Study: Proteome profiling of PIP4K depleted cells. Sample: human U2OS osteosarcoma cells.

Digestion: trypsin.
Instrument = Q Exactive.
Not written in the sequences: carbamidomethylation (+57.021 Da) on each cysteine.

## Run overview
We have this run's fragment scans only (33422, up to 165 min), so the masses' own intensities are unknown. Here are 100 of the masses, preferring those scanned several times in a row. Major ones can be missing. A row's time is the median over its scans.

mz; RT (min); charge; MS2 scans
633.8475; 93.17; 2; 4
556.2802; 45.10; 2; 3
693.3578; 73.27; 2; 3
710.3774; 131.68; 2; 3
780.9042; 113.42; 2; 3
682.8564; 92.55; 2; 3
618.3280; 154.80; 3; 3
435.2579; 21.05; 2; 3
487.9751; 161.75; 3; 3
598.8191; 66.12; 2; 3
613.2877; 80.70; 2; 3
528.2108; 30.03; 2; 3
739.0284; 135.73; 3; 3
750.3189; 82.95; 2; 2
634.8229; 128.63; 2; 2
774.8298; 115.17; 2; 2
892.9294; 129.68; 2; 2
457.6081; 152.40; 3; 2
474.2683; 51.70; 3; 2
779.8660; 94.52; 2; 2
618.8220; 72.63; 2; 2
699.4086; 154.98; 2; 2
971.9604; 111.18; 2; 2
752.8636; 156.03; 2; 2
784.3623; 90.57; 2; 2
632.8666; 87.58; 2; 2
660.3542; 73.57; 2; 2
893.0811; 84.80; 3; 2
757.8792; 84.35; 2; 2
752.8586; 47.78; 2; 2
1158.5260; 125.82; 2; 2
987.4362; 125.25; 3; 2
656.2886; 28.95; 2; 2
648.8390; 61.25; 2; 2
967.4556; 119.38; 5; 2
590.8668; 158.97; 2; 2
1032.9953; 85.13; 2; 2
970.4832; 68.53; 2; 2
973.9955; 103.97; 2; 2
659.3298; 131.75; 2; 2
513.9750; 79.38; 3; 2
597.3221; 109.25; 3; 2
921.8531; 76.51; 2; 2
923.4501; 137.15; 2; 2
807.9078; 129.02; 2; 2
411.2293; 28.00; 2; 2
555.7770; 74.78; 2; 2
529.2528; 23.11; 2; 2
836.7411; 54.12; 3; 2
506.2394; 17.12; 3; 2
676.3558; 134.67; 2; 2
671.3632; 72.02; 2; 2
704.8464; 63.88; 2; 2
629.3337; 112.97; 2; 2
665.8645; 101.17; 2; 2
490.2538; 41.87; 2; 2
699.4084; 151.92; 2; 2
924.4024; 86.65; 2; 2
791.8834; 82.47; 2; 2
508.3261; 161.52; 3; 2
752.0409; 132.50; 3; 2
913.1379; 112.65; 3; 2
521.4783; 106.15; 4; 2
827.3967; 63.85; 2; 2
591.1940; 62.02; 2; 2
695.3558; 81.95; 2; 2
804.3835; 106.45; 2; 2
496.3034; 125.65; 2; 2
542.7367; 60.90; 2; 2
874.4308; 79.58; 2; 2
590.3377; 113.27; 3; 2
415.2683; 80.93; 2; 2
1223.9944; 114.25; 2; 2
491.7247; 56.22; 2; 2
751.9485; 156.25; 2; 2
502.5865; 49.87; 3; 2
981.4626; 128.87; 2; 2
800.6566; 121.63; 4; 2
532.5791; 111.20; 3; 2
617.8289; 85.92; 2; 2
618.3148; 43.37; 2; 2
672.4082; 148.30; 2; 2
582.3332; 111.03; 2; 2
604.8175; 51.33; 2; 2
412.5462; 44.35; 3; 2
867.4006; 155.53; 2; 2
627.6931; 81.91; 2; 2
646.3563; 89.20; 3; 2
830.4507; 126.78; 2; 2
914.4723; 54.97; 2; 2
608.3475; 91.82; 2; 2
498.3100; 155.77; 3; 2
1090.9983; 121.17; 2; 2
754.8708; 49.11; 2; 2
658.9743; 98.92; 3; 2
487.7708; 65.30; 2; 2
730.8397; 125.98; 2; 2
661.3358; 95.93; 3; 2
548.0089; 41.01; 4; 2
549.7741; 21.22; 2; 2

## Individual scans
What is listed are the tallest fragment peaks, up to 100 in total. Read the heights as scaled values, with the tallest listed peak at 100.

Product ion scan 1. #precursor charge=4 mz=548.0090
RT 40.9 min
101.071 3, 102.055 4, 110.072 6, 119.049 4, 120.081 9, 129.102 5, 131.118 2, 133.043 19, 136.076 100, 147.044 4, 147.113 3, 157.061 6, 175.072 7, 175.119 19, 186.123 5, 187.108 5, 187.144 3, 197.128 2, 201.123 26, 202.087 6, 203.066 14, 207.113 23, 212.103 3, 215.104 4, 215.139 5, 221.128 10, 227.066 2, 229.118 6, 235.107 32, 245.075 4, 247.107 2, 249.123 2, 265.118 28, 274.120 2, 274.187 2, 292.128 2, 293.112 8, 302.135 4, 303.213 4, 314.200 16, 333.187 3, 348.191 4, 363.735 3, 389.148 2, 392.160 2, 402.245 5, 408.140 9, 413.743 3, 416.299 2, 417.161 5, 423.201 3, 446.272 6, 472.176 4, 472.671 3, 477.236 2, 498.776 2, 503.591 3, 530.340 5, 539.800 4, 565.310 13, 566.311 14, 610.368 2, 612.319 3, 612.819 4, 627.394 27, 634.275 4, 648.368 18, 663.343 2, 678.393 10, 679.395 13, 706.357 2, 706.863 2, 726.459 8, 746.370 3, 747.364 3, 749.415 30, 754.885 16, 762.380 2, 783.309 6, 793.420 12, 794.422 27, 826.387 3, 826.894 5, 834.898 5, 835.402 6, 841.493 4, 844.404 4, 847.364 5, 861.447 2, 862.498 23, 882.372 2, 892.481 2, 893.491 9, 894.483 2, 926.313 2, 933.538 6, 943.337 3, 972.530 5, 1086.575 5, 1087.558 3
Best candidate: YEDICPSTHNMDVPNIKR (prob. 99%)
Source protein: Eukaryotic translation initiation factor 5A-1 (EIF5A, P63241) (or a close relative)
Assigned peaks: 102.055: imm. E | 110.072: imm. H | 133.043: imm. C(cam) | 136.076: imm. Y | 175.119: y1 | 265.118: a2 | 293.112: b2 | 303.213: y2 | 314.200: y5^2 | 363.735: y6^2 | 389.148: int. DIC | 408.140: b3 | 416.299: y3 | 423.201: int. PSTH | 503.591: y13^3 | 530.340: y4 | 610.368: y5-17 | 612.319: y10^2 | 612.819: y10^2 M+1 | 627.394: y5 | 706.357: y12^2 | 706.863: y12^2 M+1 | 726.459: y6 | 746.370: y13-17^2 | 754.885: y13^2 | 826.387: y14-17^2 | 826.894: y14-17^2 M+1 | 834.898: y14^2 | 835.402: y14^2 M+1 | 841.493: y7 | 972.530: y8 | 1086.575: y9
Likely interfering peptide: YALTTTLSAR, 2+, precursor 548.80. Ions: 235.107: b2 | 333.187: y3 | 348.191: b3 | 446.272: y4 | 648.368: y6 | 749.415: y7 | 862.498: y8 | 933.538: y9

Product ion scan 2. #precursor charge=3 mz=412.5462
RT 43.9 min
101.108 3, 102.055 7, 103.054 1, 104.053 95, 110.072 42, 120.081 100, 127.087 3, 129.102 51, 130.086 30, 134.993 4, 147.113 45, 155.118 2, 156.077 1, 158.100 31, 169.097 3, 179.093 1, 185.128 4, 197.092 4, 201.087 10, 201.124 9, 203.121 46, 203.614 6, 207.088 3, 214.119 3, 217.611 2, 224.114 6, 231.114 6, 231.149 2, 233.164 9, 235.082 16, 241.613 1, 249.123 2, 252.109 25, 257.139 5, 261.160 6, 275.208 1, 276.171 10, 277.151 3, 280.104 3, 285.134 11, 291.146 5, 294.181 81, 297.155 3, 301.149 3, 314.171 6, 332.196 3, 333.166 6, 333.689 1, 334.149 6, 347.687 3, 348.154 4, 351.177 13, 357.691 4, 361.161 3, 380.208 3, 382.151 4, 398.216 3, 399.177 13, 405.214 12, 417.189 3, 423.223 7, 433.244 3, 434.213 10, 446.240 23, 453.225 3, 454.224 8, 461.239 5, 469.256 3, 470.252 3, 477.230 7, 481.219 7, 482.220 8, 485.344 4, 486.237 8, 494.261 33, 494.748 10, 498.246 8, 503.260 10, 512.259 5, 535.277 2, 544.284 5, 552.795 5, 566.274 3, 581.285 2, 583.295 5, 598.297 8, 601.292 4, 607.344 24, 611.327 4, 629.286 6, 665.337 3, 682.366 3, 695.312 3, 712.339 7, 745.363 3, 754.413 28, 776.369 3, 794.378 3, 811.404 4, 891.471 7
Best candidate: MVNHFIAEFK (prob. 99%)
Source protein: Heat shock cognate 71 kDa protein (HSPA8, P11142)
Assigned peaks: 101.108: imm. K | 102.055: imm. E | 104.053: imm. M | 110.072: imm. H | 120.081: imm. F | 129.102: y1-18 | 130.086: y1-17 | 147.113: y1 | 185.128: int. IA | 201.087: int. AE | 203.121: a2 | 214.119: int. VN | 224.114: int. NH-28 | 231.114: b2 | 233.164: int. FI-28 | 241.613: b4^2 | 252.109: int. NH | 257.139: int. HF-28 | 261.160: int. FI | 276.171: y2-18 | 285.134: int. HF | 294.181: y2 | 314.171: int. IAE | 332.196: int. FIA | 348.154: int. AEF | 351.177: int. VNH | 398.216: int. HFI | 399.177: int. NHF | 405.214: y3-18 | 423.223: y3 | 446.240: y7^2 | 454.224: a4 | 461.239: int. FIAE | 469.256: int. HFIA | 477.230: y4-17 | 482.220: b4 | 494.261: y4 | 494.748: y8-17^2 | 498.246: int. VNHF | 503.260: y8^2 | 512.259: int. NHFI | 544.284: y9-17^2 | 552.795: y9^2 | 601.292: a5 | 607.344: y5 | 629.286: b5 | 754.413: y6 | 891.471: y7

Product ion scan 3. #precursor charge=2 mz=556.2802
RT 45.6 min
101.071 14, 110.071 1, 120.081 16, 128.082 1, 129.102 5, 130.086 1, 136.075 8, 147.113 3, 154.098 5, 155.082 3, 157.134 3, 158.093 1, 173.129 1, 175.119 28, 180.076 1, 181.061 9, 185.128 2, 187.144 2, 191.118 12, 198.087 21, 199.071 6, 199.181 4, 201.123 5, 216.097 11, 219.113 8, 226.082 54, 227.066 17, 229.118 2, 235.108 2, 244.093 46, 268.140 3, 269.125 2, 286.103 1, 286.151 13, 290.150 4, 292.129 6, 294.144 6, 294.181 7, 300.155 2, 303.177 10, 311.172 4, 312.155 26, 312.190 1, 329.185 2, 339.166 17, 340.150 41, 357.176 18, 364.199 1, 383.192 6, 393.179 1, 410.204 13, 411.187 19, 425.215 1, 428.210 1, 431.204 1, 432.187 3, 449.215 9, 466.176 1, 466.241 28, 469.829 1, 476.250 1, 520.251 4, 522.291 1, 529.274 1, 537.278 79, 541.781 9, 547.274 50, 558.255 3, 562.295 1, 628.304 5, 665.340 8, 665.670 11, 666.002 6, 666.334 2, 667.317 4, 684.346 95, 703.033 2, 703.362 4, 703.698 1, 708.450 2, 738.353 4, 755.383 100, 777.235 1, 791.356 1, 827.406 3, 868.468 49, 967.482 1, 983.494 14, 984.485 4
Best candidate: QDIAFAYQR (prob. 99%)
Source protein: Annexin A2 (ANXA2, P07355)
Assigned peaks: 101.071: a1 | 120.081: imm. F | 136.075: imm. Y | 157.134: int. IA-28 | 158.093: y1-17 | 175.119: y1 | 185.128: int. IA | 191.118: int. AF-28 | 201.123: int. DI-28 | 216.097: a2 | 219.113: int. AF | 226.082: b2-18 | 227.066: b2-17 | 229.118: int. DI | 235.108: int. AY | 244.093: b2 | 286.151: y2-17 | 290.150: int. AFA | 292.129: int. YQ | 300.155: int. DIA | 303.177: y2 | 329.185: a3 | 339.166: b3-18 | 340.150: b3-17 | 357.176: b3 | 410.204: b4-18 | 411.187: b4-17 | 428.210: b4 | 449.215: y3-17 | 466.241: y3 | 520.251: y4-17 | 537.278: y4 | 547.274: precursor-18^2 | 558.255: b5-17 | 628.304: b6-18 | 667.317: y5-17 | 684.346: y5 | 738.353: y6-17 | 755.383: y6 | 868.468: y7 | 983.494: y8

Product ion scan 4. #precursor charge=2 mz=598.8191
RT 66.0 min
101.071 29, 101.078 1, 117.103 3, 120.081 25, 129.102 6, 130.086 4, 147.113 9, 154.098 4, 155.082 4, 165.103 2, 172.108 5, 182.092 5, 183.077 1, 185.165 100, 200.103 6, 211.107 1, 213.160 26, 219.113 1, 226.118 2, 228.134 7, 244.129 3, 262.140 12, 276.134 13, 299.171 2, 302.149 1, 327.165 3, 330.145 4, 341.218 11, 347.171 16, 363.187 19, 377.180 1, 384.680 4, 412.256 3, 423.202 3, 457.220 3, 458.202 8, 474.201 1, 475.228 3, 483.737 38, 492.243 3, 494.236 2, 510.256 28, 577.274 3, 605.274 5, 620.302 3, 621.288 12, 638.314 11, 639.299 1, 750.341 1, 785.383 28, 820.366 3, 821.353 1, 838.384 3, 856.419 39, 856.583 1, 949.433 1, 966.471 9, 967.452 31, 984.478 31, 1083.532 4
Best candidate: LVQAFQFTDK (prob. 99%)
Source protein: Peroxiredoxin-1 (PRDX1, Q06830)
Assigned peaks: 101.071: imm. Q | 120.081: imm. F | 129.102: y1-18 | 130.086: y1-17 | 147.113: y1 | 172.108: int. QA-28 | 185.165: a2 | 200.103: int. QA | 213.160: b2 | 219.113: int. AF | 228.134: int. VQ | 244.129: y2-18 | 262.140: y2 | 276.134: int. FQ | 299.171: int. VQA | 341.218: b3 | 347.171: int. QAF | 363.187: y3 | 377.180: int. QFT | 384.680: y6-17^2 | 412.256: b4 | 423.202: int. FQF | 475.228: int. QAFQ | 483.737: y8-18^2 | 492.243: y4-18 | 494.236: int. AFQF | 510.256: y4 | 620.302: y5-18 | 621.288: y5-17 | 638.314: y5 | 785.383: y6 | 856.419: y7 | 966.471: y8-18 | 967.452: y8-17 | 984.478: y8

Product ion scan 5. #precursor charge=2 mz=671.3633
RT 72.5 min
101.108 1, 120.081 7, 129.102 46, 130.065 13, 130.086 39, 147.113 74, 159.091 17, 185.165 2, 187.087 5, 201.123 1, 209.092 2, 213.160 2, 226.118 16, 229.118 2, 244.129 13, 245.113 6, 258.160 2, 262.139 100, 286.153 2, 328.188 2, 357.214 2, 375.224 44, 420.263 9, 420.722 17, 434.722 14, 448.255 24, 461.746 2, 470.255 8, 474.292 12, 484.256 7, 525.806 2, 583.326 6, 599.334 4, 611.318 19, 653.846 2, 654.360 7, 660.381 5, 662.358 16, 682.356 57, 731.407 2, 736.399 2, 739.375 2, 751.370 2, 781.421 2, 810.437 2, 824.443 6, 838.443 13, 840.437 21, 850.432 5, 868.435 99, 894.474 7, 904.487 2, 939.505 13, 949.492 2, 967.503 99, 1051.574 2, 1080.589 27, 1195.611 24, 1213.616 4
Best candidate: KVM(+15.99)HLQDVEVK (prob. 90%)
Source protein: E3 ubiquitin-protein ligase TRIM4 (TRIM4, Q9C037)
Assigned peaks: 101.108: a1 | 129.102: y1-18 | 130.086: y1-17 | 147.113: y1 | 201.123: int. VE-28 | 229.118: int. VE | 328.188: int. VEV | 357.214: y3-18 | 375.224: y3 | 434.722: b7^2 | 474.292: y4 | 484.256: b8^2 | 662.358: precursor-18^2 | 840.437: a7 | 850.432: b7-18 | 868.435: b7 | 939.505: a8 | 949.492: b8-18 | 967.503: b8 | 1195.611: b10 | 1213.616: y10

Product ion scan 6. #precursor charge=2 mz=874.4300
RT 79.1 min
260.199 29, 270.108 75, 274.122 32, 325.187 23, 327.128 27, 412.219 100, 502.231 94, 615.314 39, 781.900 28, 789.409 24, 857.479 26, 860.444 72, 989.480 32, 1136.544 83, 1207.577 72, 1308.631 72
Best candidate: GPDGLTAFEATDNQAIK (prob. 99%)
Source protein: Myotrophin (MTPN, P58546)
Assigned peaks: 260.199: y2 | 270.108: b3 | 327.128: b4 | 789.409: y7 | 860.444: y8 | 989.480: y9 | 1136.544: y10 | 1207.577: y11 | 1308.631: y12

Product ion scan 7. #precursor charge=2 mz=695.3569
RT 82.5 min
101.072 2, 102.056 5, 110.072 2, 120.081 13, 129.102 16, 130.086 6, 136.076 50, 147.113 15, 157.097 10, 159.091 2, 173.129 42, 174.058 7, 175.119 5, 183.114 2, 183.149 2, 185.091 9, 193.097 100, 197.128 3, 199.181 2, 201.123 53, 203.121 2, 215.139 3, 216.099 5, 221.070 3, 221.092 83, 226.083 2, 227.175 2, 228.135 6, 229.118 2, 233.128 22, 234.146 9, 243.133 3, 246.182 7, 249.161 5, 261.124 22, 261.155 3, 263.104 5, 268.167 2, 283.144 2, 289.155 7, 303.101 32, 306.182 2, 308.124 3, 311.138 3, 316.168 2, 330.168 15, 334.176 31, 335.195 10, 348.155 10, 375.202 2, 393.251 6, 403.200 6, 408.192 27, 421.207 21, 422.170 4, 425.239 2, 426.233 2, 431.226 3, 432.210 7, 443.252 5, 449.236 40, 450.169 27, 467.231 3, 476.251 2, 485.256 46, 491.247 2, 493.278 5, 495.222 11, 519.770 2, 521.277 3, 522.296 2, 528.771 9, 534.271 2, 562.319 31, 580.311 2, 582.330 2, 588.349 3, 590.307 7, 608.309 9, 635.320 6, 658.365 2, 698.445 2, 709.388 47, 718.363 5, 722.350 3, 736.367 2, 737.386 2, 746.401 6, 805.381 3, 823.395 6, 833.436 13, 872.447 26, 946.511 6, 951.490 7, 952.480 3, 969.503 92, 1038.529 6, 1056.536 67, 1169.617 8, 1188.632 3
Best candidate: GYISPYFINTSK (prob. 99%)
Source protein: 60 kDa heat shock protein, mitochondrial (HSPD1, P10809)
Assigned peaks: 120.081: imm. F | 129.102: y1-18 | 130.086: y1-17 | 136.076: imm. Y | 147.113: y1 | 157.097: int. SP-28 | 173.129: int. IS-28 | 183.114: int. IS-18 | 185.091: int. SP | 193.097: a2 | 201.123: int. IS | 216.099: int. NT | 221.092: b2 | 228.135: int. IN | 233.128: int. PY-28 | 234.146: y2 | 261.124: int. PY | 283.144: int. YF-28 | 306.182: a3 | 311.138: int. YF | 316.168: b3-18 | 334.176: b3 | 335.195: y3 | 348.155: int. SPY | 375.202: int. FIN | 403.200: b4-18 | 408.192: int. PYF | 421.207: b4 | 431.226: y4-18 | 432.210: y4-17 | 449.236: y4 | 476.251: y8-18^2 | 485.256: y8^2 | 495.222: int. SPYF | 519.770: y9-18^2 | 521.277: int. PYFI | 528.771: y9^2 | 562.319: y5 | 635.320: int. PYFIN | 709.388: y6 | 736.367: int. PYFINT | 872.447: y7 | 951.490: y8-18 | 952.480: y8-17 | 969.503: y8 | 1038.529: y9-18 | 1056.536: y9 | 1169.617: y10

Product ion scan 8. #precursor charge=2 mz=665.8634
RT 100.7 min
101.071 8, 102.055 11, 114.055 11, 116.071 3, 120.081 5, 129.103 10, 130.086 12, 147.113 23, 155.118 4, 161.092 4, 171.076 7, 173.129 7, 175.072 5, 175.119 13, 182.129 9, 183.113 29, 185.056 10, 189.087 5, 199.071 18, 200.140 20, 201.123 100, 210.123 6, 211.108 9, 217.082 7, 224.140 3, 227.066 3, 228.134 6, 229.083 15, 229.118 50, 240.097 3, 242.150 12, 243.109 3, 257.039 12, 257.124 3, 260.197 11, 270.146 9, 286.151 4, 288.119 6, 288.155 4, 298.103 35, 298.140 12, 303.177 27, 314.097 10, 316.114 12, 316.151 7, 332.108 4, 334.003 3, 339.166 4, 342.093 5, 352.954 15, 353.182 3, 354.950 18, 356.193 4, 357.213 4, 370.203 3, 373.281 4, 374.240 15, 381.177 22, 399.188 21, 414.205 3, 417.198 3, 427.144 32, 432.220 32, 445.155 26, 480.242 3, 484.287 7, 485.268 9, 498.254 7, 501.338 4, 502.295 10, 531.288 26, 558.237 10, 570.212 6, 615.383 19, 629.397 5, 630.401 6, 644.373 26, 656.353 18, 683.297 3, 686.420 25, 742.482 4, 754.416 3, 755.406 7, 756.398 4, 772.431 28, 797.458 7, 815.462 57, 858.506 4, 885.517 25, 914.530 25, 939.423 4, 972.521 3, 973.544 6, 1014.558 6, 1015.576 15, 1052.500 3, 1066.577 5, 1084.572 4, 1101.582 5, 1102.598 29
Best candidate: DLSTVEALQNLK (prob. 99%)
Source protein: Acidic leucine-rich nuclear phosphoprotein 32 family member E (ANP32E, Q9BTT0)
Assigned peaks: 101.071: imm. Q | 102.055: imm. E | 129.103: y1-18 | 130.086: y1-17 | 147.113: y1 | 201.123: a2 | 211.108: b2-18 | 229.118: b2 | 260.197: y2 | 288.155: a3 | 298.140: b3-18 | 316.151: b3 | 356.193: int. LQN | 357.213: y3-17 | 374.240: y3 | 399.188: b4-18 | 417.198: b4 | 484.287: y4-18 | 485.268: y4-17 | 498.254: b5-18 | 502.295: y4 | 615.383: y5 | 686.420: y6 | 797.458: y7-18 | 815.462: y7 | 914.530: y8 | 1015.576: y9

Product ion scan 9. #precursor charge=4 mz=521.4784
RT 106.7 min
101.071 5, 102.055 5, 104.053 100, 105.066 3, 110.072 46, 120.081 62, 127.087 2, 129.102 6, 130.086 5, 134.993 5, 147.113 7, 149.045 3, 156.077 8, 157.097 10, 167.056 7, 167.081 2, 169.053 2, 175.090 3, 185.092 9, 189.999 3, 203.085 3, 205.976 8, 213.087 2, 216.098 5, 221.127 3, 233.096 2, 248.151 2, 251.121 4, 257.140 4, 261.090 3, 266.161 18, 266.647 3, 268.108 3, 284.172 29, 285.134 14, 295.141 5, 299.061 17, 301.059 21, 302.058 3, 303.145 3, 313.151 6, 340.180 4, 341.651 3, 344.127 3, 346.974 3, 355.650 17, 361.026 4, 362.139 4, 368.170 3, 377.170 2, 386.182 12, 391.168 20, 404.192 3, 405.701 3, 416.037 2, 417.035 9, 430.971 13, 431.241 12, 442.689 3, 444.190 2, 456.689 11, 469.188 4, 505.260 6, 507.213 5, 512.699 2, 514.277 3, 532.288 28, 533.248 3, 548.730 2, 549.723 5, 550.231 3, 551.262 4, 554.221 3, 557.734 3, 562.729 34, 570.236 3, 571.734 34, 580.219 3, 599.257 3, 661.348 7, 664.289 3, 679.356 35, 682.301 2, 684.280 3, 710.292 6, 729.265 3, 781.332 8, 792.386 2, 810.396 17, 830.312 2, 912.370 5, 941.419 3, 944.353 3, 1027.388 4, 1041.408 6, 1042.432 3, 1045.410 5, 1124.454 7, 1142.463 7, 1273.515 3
Best candidate: PSQMEHAMETMMFTFHK (prob. 99%)
Source protein: Protein S100-A10 (S100A10, P60903)
Assigned peaks: 101.071: imm. Q | 102.055: imm. E | 104.053: imm. M | 110.072: imm. H | 120.081: imm. F | 129.102: y1-18 | 130.086: y1-17 | 147.113: y1 | 157.097: a2 | 167.081: b2-18 | 175.090: int. AM-28 | 185.092: b2 | 203.085: int. AM | 216.098: int. SQ | 233.096: int. TM | 257.140: int. FH-28 | 261.090: int. ME | 266.161: y2-18 | 266.647: y4^2 | 284.172: y2 | 285.134: int. FH | 295.141: b3-18 | 313.151: b3 | 340.180: y5^2 | 344.127: int. MET-18 | 355.650: b6^2 | 362.139: int. MET | 368.170: int. TFH-18 | 386.182: int. TFH | 391.168: b7^2 | 405.701: y6^2 | 431.241: y3 | 444.190: b4 | 456.689: b8^2 | 469.188: int. MEHA | 512.699: b9-17^2 | 514.277: y4-18 | 532.288: y4 | 533.248: int. FTFH | 562.729: b10-18^2 | 571.734: b10^2 | 661.348: y5-18 | 679.356: y5 | 682.301: a6 | 710.292: b6 | 781.332: b7 | 792.386: y6-18 | 810.396: y6 | 912.370: b8 | 1041.408: b9 | 1124.454: b10-18 | 1142.463: b10

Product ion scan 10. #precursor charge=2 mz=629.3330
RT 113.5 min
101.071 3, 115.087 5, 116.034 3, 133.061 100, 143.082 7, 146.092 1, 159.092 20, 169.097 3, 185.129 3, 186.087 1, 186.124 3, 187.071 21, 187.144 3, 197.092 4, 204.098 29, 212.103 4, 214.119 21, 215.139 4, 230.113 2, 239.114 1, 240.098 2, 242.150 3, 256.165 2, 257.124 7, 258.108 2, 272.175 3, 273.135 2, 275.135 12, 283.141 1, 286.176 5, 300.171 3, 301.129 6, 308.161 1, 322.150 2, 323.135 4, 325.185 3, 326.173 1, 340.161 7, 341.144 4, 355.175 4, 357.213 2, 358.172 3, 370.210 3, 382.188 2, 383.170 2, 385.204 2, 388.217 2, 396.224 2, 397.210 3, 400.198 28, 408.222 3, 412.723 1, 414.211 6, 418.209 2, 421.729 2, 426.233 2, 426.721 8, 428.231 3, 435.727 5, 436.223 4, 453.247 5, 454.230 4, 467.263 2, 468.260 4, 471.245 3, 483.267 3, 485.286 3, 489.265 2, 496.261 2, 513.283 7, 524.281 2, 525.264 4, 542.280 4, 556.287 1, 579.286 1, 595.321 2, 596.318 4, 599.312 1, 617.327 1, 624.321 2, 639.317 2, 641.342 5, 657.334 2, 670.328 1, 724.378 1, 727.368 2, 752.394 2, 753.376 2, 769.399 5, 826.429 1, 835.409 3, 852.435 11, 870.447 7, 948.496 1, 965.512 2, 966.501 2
Best candidate: VNWIQQTIAAN (prob. 99%)
Source protein: Trypsin (P00761, Sus scrofa), a common contaminant
Assigned peaks: 101.071: imm. Q | 115.087: int. AA-28 | 116.034: y1-17 | 133.061: y1 | 143.082: int. AA | 159.092: imm. W | 185.129: int. IA | 186.087: y2-18 | 186.124: a2 | 187.071: y2-17 | 187.144: int. TI-28 | 197.092: b2-17 | 204.098: y2 | 212.103: int. QT-18 | 214.119: b2 | 215.139: int. TI | 230.113: int. QT | 242.150: int. IQ | 256.165: int. IAA | 257.124: y3-18 | 258.108: y3-17 | 272.175: int. WI-28 | 273.135: int. NW-28 | 275.135: y3 | 286.176: int. TIA | 300.171: int. WI | 301.129: int. NW | 340.161: int. QQT-18 | 357.213: int. TIAA | 358.172: int. QQT | 370.210: y4-18 | 382.188: b3-18 | 383.170: b3-17 | 388.217: y4 | 400.198: b3 | 414.211: int. NWI | 428.231: int. WIQ | 485.286: a4 | 489.265: y5 | 496.261: b4-17 | 513.283: b4 | 556.287: int. WIQQ | 599.312: y6-18 | 617.327: y6 | 641.342: b5 | 727.368: y7-18 | 769.399: b6 | 852.435: b7-18 | 870.447: b7 | 965.512: b8-18 | 966.501: b8-17

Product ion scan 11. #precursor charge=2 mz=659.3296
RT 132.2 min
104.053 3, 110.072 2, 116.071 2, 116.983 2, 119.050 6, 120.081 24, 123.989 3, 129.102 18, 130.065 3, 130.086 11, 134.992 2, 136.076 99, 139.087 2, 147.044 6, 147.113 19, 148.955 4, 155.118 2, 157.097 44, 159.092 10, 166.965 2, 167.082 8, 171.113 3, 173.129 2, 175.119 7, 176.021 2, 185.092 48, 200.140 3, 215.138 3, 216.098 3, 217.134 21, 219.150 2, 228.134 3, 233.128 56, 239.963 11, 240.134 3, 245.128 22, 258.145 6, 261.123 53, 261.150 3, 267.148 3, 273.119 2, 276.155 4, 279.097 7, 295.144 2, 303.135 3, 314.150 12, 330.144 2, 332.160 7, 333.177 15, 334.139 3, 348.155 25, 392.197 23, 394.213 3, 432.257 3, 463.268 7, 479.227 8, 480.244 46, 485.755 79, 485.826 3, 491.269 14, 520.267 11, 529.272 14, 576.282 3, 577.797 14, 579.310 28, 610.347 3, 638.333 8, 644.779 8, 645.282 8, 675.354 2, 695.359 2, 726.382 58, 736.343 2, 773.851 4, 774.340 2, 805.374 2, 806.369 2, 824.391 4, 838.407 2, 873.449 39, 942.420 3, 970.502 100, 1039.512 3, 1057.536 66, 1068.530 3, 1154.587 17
Best candidate: YPSPFFVFGEK (prob. 99%)
Source protein: ATP-dependent RNA helicase A (DHX9, Q08211)
Assigned peaks: 120.081: imm. F | 129.102: y1-18 | 130.086: y1-17 | 136.076: imm. Y | 147.113: y1 | 157.097: int. PS-28 | 167.082: int. PS-18 | 185.092: int. PS | 217.134: int. PF-28 | 233.128: a2 | 245.128: int. PF | 258.145: y2-18 | 261.123: b2 | 267.148: int. FF-28 | 276.155: y2 | 295.144: int. FF | 314.150: int. SPF-18 | 330.144: b3-18 | 332.160: int. SPF | 333.177: y3 | 334.139: int. FGE | 348.155: b3 | 392.197: int. PFF | 394.213: int. FFV | 479.227: int. SPFF | 480.244: y4 | 485.755: y8^2 | 520.267: y9-18^2 | 529.272: y9^2 | 576.282: int. PSPFF | 577.797: y10^2 | 579.310: y5 | 638.333: int. PFFVF | 675.354: int. PSPFFV | 695.359: int. PFFVFG | 726.382: y6 | 838.407: b7 | 873.449: y7 | 970.502: y8 | 1057.536: y9 | 1154.587: y10

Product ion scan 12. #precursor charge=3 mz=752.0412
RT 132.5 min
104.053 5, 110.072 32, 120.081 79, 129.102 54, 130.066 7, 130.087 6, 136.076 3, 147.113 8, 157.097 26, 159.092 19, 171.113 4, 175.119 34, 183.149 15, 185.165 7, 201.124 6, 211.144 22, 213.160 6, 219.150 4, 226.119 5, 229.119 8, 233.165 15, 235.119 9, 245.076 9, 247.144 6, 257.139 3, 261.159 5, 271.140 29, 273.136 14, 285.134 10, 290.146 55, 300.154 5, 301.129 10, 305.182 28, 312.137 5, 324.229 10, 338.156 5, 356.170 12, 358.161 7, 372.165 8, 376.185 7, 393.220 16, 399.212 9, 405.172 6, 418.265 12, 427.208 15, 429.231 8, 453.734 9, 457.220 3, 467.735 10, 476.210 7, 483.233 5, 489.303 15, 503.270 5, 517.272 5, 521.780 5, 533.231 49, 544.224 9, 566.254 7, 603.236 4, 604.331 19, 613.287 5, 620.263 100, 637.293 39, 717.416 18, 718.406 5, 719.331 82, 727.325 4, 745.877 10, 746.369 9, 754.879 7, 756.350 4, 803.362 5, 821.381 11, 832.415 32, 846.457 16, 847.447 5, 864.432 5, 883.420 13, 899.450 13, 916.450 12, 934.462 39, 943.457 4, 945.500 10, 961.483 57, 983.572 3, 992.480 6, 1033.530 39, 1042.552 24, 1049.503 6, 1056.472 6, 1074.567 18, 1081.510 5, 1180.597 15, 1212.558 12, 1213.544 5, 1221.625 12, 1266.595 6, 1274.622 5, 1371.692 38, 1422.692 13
Best candidate: GVNWAAFHPTMPLIVSGADDR (prob. 99%)
Source protein: Coatomer subunit alpha (COPA, P53621)
Assigned peaks: 104.053: imm. M | 110.072: imm. H | 120.081: imm. F | 129.102: a2 | 157.097: b2 | 159.092: imm. W | 175.119: y1 | 183.149: int. PL-28 | 185.165: int. IV-28 | 211.144: int. PL | 213.160: int. IV | 235.119: int. HP | 257.139: int. FH-28 | 271.140: b3 | 273.136: int. NW-28 | 285.134: int. FH | 290.146: y2 | 301.129: int. NW | 324.229: int. PLI | 356.170: int. AFH | 372.165: int. NWA | 405.172: y3 | 427.208: int. AAFH | 457.220: b4 | 476.210: y4 | 483.233: int. FHPT | 521.780: y10^2 | 533.231: y5 | 603.236: y6-17 | 620.263: y6 | 719.331: y7 | 745.877: y14-18^2 | 754.879: y14^2 | 832.415: y8 | 883.420: b8 | 899.450: y17^2 | 945.500: y9 | 1042.552: y10 | 1049.503: y19^2 | 1212.558: b11 | 1371.692: y13 | 1422.692: b13

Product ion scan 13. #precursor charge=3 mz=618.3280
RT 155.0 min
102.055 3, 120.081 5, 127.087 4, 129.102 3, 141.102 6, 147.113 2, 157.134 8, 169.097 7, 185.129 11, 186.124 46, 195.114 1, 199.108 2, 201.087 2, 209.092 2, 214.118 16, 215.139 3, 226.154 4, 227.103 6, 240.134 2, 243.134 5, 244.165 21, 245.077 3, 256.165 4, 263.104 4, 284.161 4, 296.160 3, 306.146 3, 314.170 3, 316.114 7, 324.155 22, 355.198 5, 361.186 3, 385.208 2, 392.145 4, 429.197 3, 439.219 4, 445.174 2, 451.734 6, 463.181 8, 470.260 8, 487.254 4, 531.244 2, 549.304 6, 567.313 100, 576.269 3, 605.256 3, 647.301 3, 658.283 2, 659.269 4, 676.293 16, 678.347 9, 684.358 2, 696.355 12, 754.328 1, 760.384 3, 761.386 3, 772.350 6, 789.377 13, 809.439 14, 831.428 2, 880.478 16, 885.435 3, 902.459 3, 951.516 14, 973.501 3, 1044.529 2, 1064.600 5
Best candidate: NVFDEAILAALEPPEPK (prob. 99%)
Source protein: Cell division control protein 42 homolog (CDC42, P60953)
Assigned peaks: 102.055: imm. E | 120.081: imm. F | 129.102: y1-18 | 147.113: y1 | 157.134: int. AI-28 | 185.129: int. AI | 186.124: a2 | 195.114: int. PP | 199.108: int. EP-28 | 201.087: int. EA | 209.092: int. EP-18 | 214.118: b2 | 215.139: int. LE-28 | 226.154: y2-18 | 227.103: int. EP | 243.134: int. LE | 244.165: y2 | 245.077: int. DE | 256.165: int. LAA | 263.104: int. FD | 284.161: y5^2 | 296.160: int. EAI-18 | 306.146: int. EPP-18 | 314.170: int. EAI | 316.114: int. DEA | 324.155: int. EPP | 355.198: y3-18 | 361.186: b3 | 385.208: int. AALE | 392.145: int. FDE | 429.197: int. DEAI | 463.181: int. FDEA | 470.260: y4 | 549.304: y5-18 | 567.313: y5 | 605.256: b5 | 658.283: b6-18 | 659.269: b6-17 | 676.293: b6 | 678.347: y6-18 | 696.355: y6 | 761.386: a7 | 772.350: b7-17 | 789.377: b7 | 809.439: y7 | 880.478: y8 | 885.435: b8-17 | 902.459: b8 | 951.516: y9 | 973.501: b9 | 1044.529: b10 | 1064.600: y10

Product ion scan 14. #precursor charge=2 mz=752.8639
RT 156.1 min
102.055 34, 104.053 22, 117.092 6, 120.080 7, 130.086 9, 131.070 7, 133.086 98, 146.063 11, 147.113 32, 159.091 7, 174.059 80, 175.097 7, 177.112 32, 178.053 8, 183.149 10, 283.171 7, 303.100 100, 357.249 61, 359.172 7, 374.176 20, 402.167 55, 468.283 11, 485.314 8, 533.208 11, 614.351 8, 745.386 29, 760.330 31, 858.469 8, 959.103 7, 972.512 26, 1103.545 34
Best candidate: (+42.01)-MEVMNLMEQPIK (prob. 99%)
Source protein: Junction plakoglobin (JUP, P14923)
Assigned peaks: 102.055: imm. E | 104.053: imm. M | 130.086: y1-17 | 146.063: a1 | 147.113: y1 | 174.059: b1 | 303.100: b2 | 357.249: y3 | 359.172: int. MNL | 374.176: a3 | 402.167: b3 | 468.283: y4-17 | 485.314: y4 | 533.208: b4 | 614.351: y5 | 745.386: y6 | 760.330: b6 | 858.469: y7 | 972.512: y8 | 1103.545: y9

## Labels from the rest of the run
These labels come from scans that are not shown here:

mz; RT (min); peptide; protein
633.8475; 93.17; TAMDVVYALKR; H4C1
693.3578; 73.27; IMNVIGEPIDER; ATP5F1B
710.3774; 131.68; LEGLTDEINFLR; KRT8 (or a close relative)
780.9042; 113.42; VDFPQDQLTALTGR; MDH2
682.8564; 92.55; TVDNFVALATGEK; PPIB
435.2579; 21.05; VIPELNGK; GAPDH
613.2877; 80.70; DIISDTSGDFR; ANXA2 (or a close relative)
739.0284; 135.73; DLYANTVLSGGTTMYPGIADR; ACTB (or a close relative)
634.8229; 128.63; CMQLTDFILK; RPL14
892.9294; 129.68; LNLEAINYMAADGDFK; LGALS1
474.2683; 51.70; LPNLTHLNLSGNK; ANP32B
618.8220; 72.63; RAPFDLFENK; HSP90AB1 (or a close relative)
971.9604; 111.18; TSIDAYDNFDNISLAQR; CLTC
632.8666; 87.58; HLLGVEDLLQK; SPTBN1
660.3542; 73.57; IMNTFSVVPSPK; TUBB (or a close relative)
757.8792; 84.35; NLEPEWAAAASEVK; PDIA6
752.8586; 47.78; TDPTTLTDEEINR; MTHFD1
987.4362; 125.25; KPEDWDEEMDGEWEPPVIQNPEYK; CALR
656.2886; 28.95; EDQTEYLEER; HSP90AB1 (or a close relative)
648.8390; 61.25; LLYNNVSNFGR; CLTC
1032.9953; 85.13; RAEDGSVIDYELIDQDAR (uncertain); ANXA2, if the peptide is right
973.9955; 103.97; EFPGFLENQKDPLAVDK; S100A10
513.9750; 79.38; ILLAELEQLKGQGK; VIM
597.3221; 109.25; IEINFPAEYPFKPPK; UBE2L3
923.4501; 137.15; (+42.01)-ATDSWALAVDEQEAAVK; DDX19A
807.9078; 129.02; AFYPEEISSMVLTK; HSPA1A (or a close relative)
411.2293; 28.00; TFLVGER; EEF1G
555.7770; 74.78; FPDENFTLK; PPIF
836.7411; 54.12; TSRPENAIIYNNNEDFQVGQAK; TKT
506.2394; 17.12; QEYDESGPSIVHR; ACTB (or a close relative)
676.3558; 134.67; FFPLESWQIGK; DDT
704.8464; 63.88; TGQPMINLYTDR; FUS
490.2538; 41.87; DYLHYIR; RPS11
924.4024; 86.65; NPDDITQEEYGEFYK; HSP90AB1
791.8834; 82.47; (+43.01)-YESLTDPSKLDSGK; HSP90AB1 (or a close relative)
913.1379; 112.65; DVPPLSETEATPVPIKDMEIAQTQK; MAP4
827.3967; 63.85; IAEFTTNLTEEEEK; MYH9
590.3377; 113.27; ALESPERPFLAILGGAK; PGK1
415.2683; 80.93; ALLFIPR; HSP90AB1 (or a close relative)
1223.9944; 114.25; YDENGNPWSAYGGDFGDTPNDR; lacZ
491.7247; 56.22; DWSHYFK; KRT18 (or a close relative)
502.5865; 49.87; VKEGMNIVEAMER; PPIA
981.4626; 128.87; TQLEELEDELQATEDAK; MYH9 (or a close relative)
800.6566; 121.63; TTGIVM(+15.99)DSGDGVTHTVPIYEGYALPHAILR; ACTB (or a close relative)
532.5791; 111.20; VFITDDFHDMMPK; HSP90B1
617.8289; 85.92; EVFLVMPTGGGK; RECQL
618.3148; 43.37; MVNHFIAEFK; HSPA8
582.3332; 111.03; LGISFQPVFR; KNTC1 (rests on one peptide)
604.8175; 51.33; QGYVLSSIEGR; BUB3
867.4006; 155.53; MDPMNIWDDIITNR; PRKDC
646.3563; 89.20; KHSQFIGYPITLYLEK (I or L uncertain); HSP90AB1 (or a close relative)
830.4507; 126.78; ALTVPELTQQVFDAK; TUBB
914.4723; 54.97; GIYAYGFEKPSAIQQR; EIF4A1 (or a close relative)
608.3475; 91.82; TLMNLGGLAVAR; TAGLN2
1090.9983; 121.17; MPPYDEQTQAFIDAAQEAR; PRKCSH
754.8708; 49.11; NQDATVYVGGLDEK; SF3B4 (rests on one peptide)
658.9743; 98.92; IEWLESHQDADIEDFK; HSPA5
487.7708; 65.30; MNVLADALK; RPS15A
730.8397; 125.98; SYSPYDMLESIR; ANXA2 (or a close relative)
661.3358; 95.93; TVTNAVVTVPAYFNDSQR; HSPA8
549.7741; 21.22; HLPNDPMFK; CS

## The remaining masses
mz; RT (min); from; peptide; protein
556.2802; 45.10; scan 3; QDIAFAYQR; ANXA2
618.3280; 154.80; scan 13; NVFDEAILAALEPPEPK; CDC42
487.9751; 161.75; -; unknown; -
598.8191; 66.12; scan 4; LVQAFQFTDK; PRDX1
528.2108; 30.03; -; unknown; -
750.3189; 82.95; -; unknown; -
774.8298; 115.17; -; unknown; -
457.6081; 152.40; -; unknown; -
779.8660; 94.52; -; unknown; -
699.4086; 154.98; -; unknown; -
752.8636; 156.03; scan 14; (+42.01)-MEVMNLMEQPIK; JUP
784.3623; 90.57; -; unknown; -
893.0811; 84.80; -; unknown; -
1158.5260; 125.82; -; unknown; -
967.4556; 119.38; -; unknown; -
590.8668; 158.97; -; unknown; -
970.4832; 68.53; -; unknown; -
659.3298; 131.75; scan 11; YPSPFFVFGEK; DHX9
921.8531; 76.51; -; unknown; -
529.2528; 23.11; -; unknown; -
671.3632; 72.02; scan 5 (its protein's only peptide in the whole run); KVM(+15.99)HLQDVEVK; TRIM4 (rests on one peptide)
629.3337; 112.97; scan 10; VNWIQQTIAAN; Trypsin (P00761) of Sus scrofa, a contaminant
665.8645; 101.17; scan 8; DLSTVEALQNLK; ANP32E
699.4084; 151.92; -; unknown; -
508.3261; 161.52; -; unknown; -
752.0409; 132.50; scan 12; GVNWAAFHPTMPLIVSGADDR; COPA
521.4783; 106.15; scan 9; PSQMEHAMETMMFTFHK; S100A10
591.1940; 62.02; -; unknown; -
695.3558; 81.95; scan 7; GYISPYFINTSK; HSPD1
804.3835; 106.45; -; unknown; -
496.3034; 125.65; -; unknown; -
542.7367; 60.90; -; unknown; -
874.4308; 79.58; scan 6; GPDGLTAFEATDNQAIK; MTPN
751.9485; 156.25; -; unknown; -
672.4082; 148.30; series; probably an ethoxylated polymer, one of a series 44.026 Da apart in neutral mass; -
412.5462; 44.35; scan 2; MVNHFIAEFK; HSPA8
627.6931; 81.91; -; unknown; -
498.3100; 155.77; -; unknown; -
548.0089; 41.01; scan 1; YEDICPSTHNMDVPNIKR; EIF5A (or a close relative)

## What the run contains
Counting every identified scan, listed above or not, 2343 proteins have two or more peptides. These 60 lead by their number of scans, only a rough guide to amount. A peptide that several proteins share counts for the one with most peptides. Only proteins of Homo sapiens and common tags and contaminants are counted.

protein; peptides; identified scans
Plectin (PLEC, Q15149); 208; 269
Neuroblast differentiation-associated protein AHNAK (AHNAK, Q09666); 205; 266
Actin, cytoplasmic 1 (ACTB, P60709); 46; 223
Myosin-9 (MYH9, P35579); 111; 186
Heat shock protein HSP 90-beta (HSP90AB1, P08238); 55; 182
Tubulin beta chain (TUBB, P07437); 35; 145
Filamin-C (FLNC, Q14315); 96; 135
Filamin-A (FLNA, P21333); 86; 129
Vimentin (VIM, P08670); 43; 123
Pyruvate kinase PKM (PKM, P14618); 44; 114
Tubulin alpha-1B chain (TUBA1B, P68363) (or a close relative); 34; 107
Filamin-B (FLNB, O75369); 84; 106
Heat shock cognate 71 kDa protein (HSPA8, P11142); 37; 106
Fatty acid synthase (FASN, P49327); 83; 105
DNA-dependent protein kinase catalytic subunit (PRKDC, P78527); 93; 104
Elongation factor 1-alpha 1 (EEF1A1, P68104) (or a close relative); 28; 104
Annexin A2 (ANXA2, P07355); 35; 103
Alpha-enolase (ENO1, P06733); 36; 102
Cytoplasmic dynein 1 heavy chain 1 (DYNC1H1, Q14204); 91; 97
Spectrin beta chain, non-erythrocytic 1 (SPTBN1, Q01082); 74; 93
Glyceraldehyde-3-phosphate dehydrogenase (GAPDH, P04406); 23; 93
Alpha-actinin-1 (ACTN1, P12814); 55; 90
Clathrin heavy chain 1 (CLTC, Q00610); 59; 86
Talin-1 (TLN1, Q9Y490); 68; 84
Histone H4 (H4C1, P62805); 15; 79
60 kDa heat shock protein, mitochondrial (HSPD1, P10809); 41; 72
Spectrin alpha chain, non-erythrocytic 1 (SPTAN1, Q13813); 64; 71
Elongation factor 2 (EEF2, P13639); 40; 69
Leucine-rich PPR motif-containing protein, mitochondrial (LRPPRC, P42704); 53; 62
Transitional endoplasmic reticulum ATPase (VCP, P55072); 45; 58
Protein disulfide-isomerase (P4HB, P07237); 29; 58
Trypsin (P00761, Sus scrofa), a common contaminant; 12; 57
Peptidyl-prolyl cis-trans isomerase A (PPIA, P62937); 17; 56
Endoplasmic reticulum chaperone BiP (HSPA5, P11021); 30; 55
Beta-galactosidase (lacZ, P00722, Escherichia coli); 39; 53
Alpha-actinin-4 (ACTN4, O43707); 35; 51
Heat shock protein HSP 90-alpha (HSP90AA1, P07900); 23; 50
Ras GTPase-activating-like protein IQGAP1 (IQGAP1, P46940); 45; 49
Ubiquitin-like modifier-activating enzyme 1 (UBA1, P22314); 32; 49
Glucose-6-phosphate 1-dehydrogenase (G6PD, P11413); 31; 49
Fructose-bisphosphate aldolase A (ALDOA, P04075); 27; 48
X-ray repair cross-complementing protein 6 (XRCC6, P12956); 32; 47
Protein disulfide-isomerase A3 (PDIA3, P30101); 31; 46
Endoplasmin (HSP90B1, P14625); 30; 45
L-lactate dehydrogenase A chain (LDHA, P00338); 22; 45
Prelamin-A/C (LMNA, P02545); 33; 44
Heat shock 70 kDa protein 4 (HSPA4, P34932); 30; 44
Heterogeneous nuclear ribonucleoprotein K (HNRNPK, P61978); 21; 44
Rab GDP dissociation inhibitor beta (GDI2, P50395); 31; 43
C-1-tetrahydrofolate synthase, cytoplasmic (MTHFD1, P11586); 33; 42
ATP-dependent RNA helicase A (DHX9, Q08211); 31; 42
Serpin H1 (SERPINH1, P50454); 25; 42
Keratin, type II cytoskeletal 1 (KRT1, P04264), a common contaminant; 26; 40
Heterogeneous nuclear ribonucleoproteins A2/B1 (HNRNPA2B1, P22626); 22; 40
Vinculin (VCL, P18206); 36; 39
ATP-citrate synthase (ACLY, P53396); 32; 39
Microtubule-associated protein 4 (MAP4, P27816); 31; 39
Probable ATP-dependent RNA helicase DDX5 (DDX5, P17844); 26; 39
Moesin (MSN, P26038); 26; 39
Phosphoglycerate kinase 1 (PGK1, P00558); 24; 39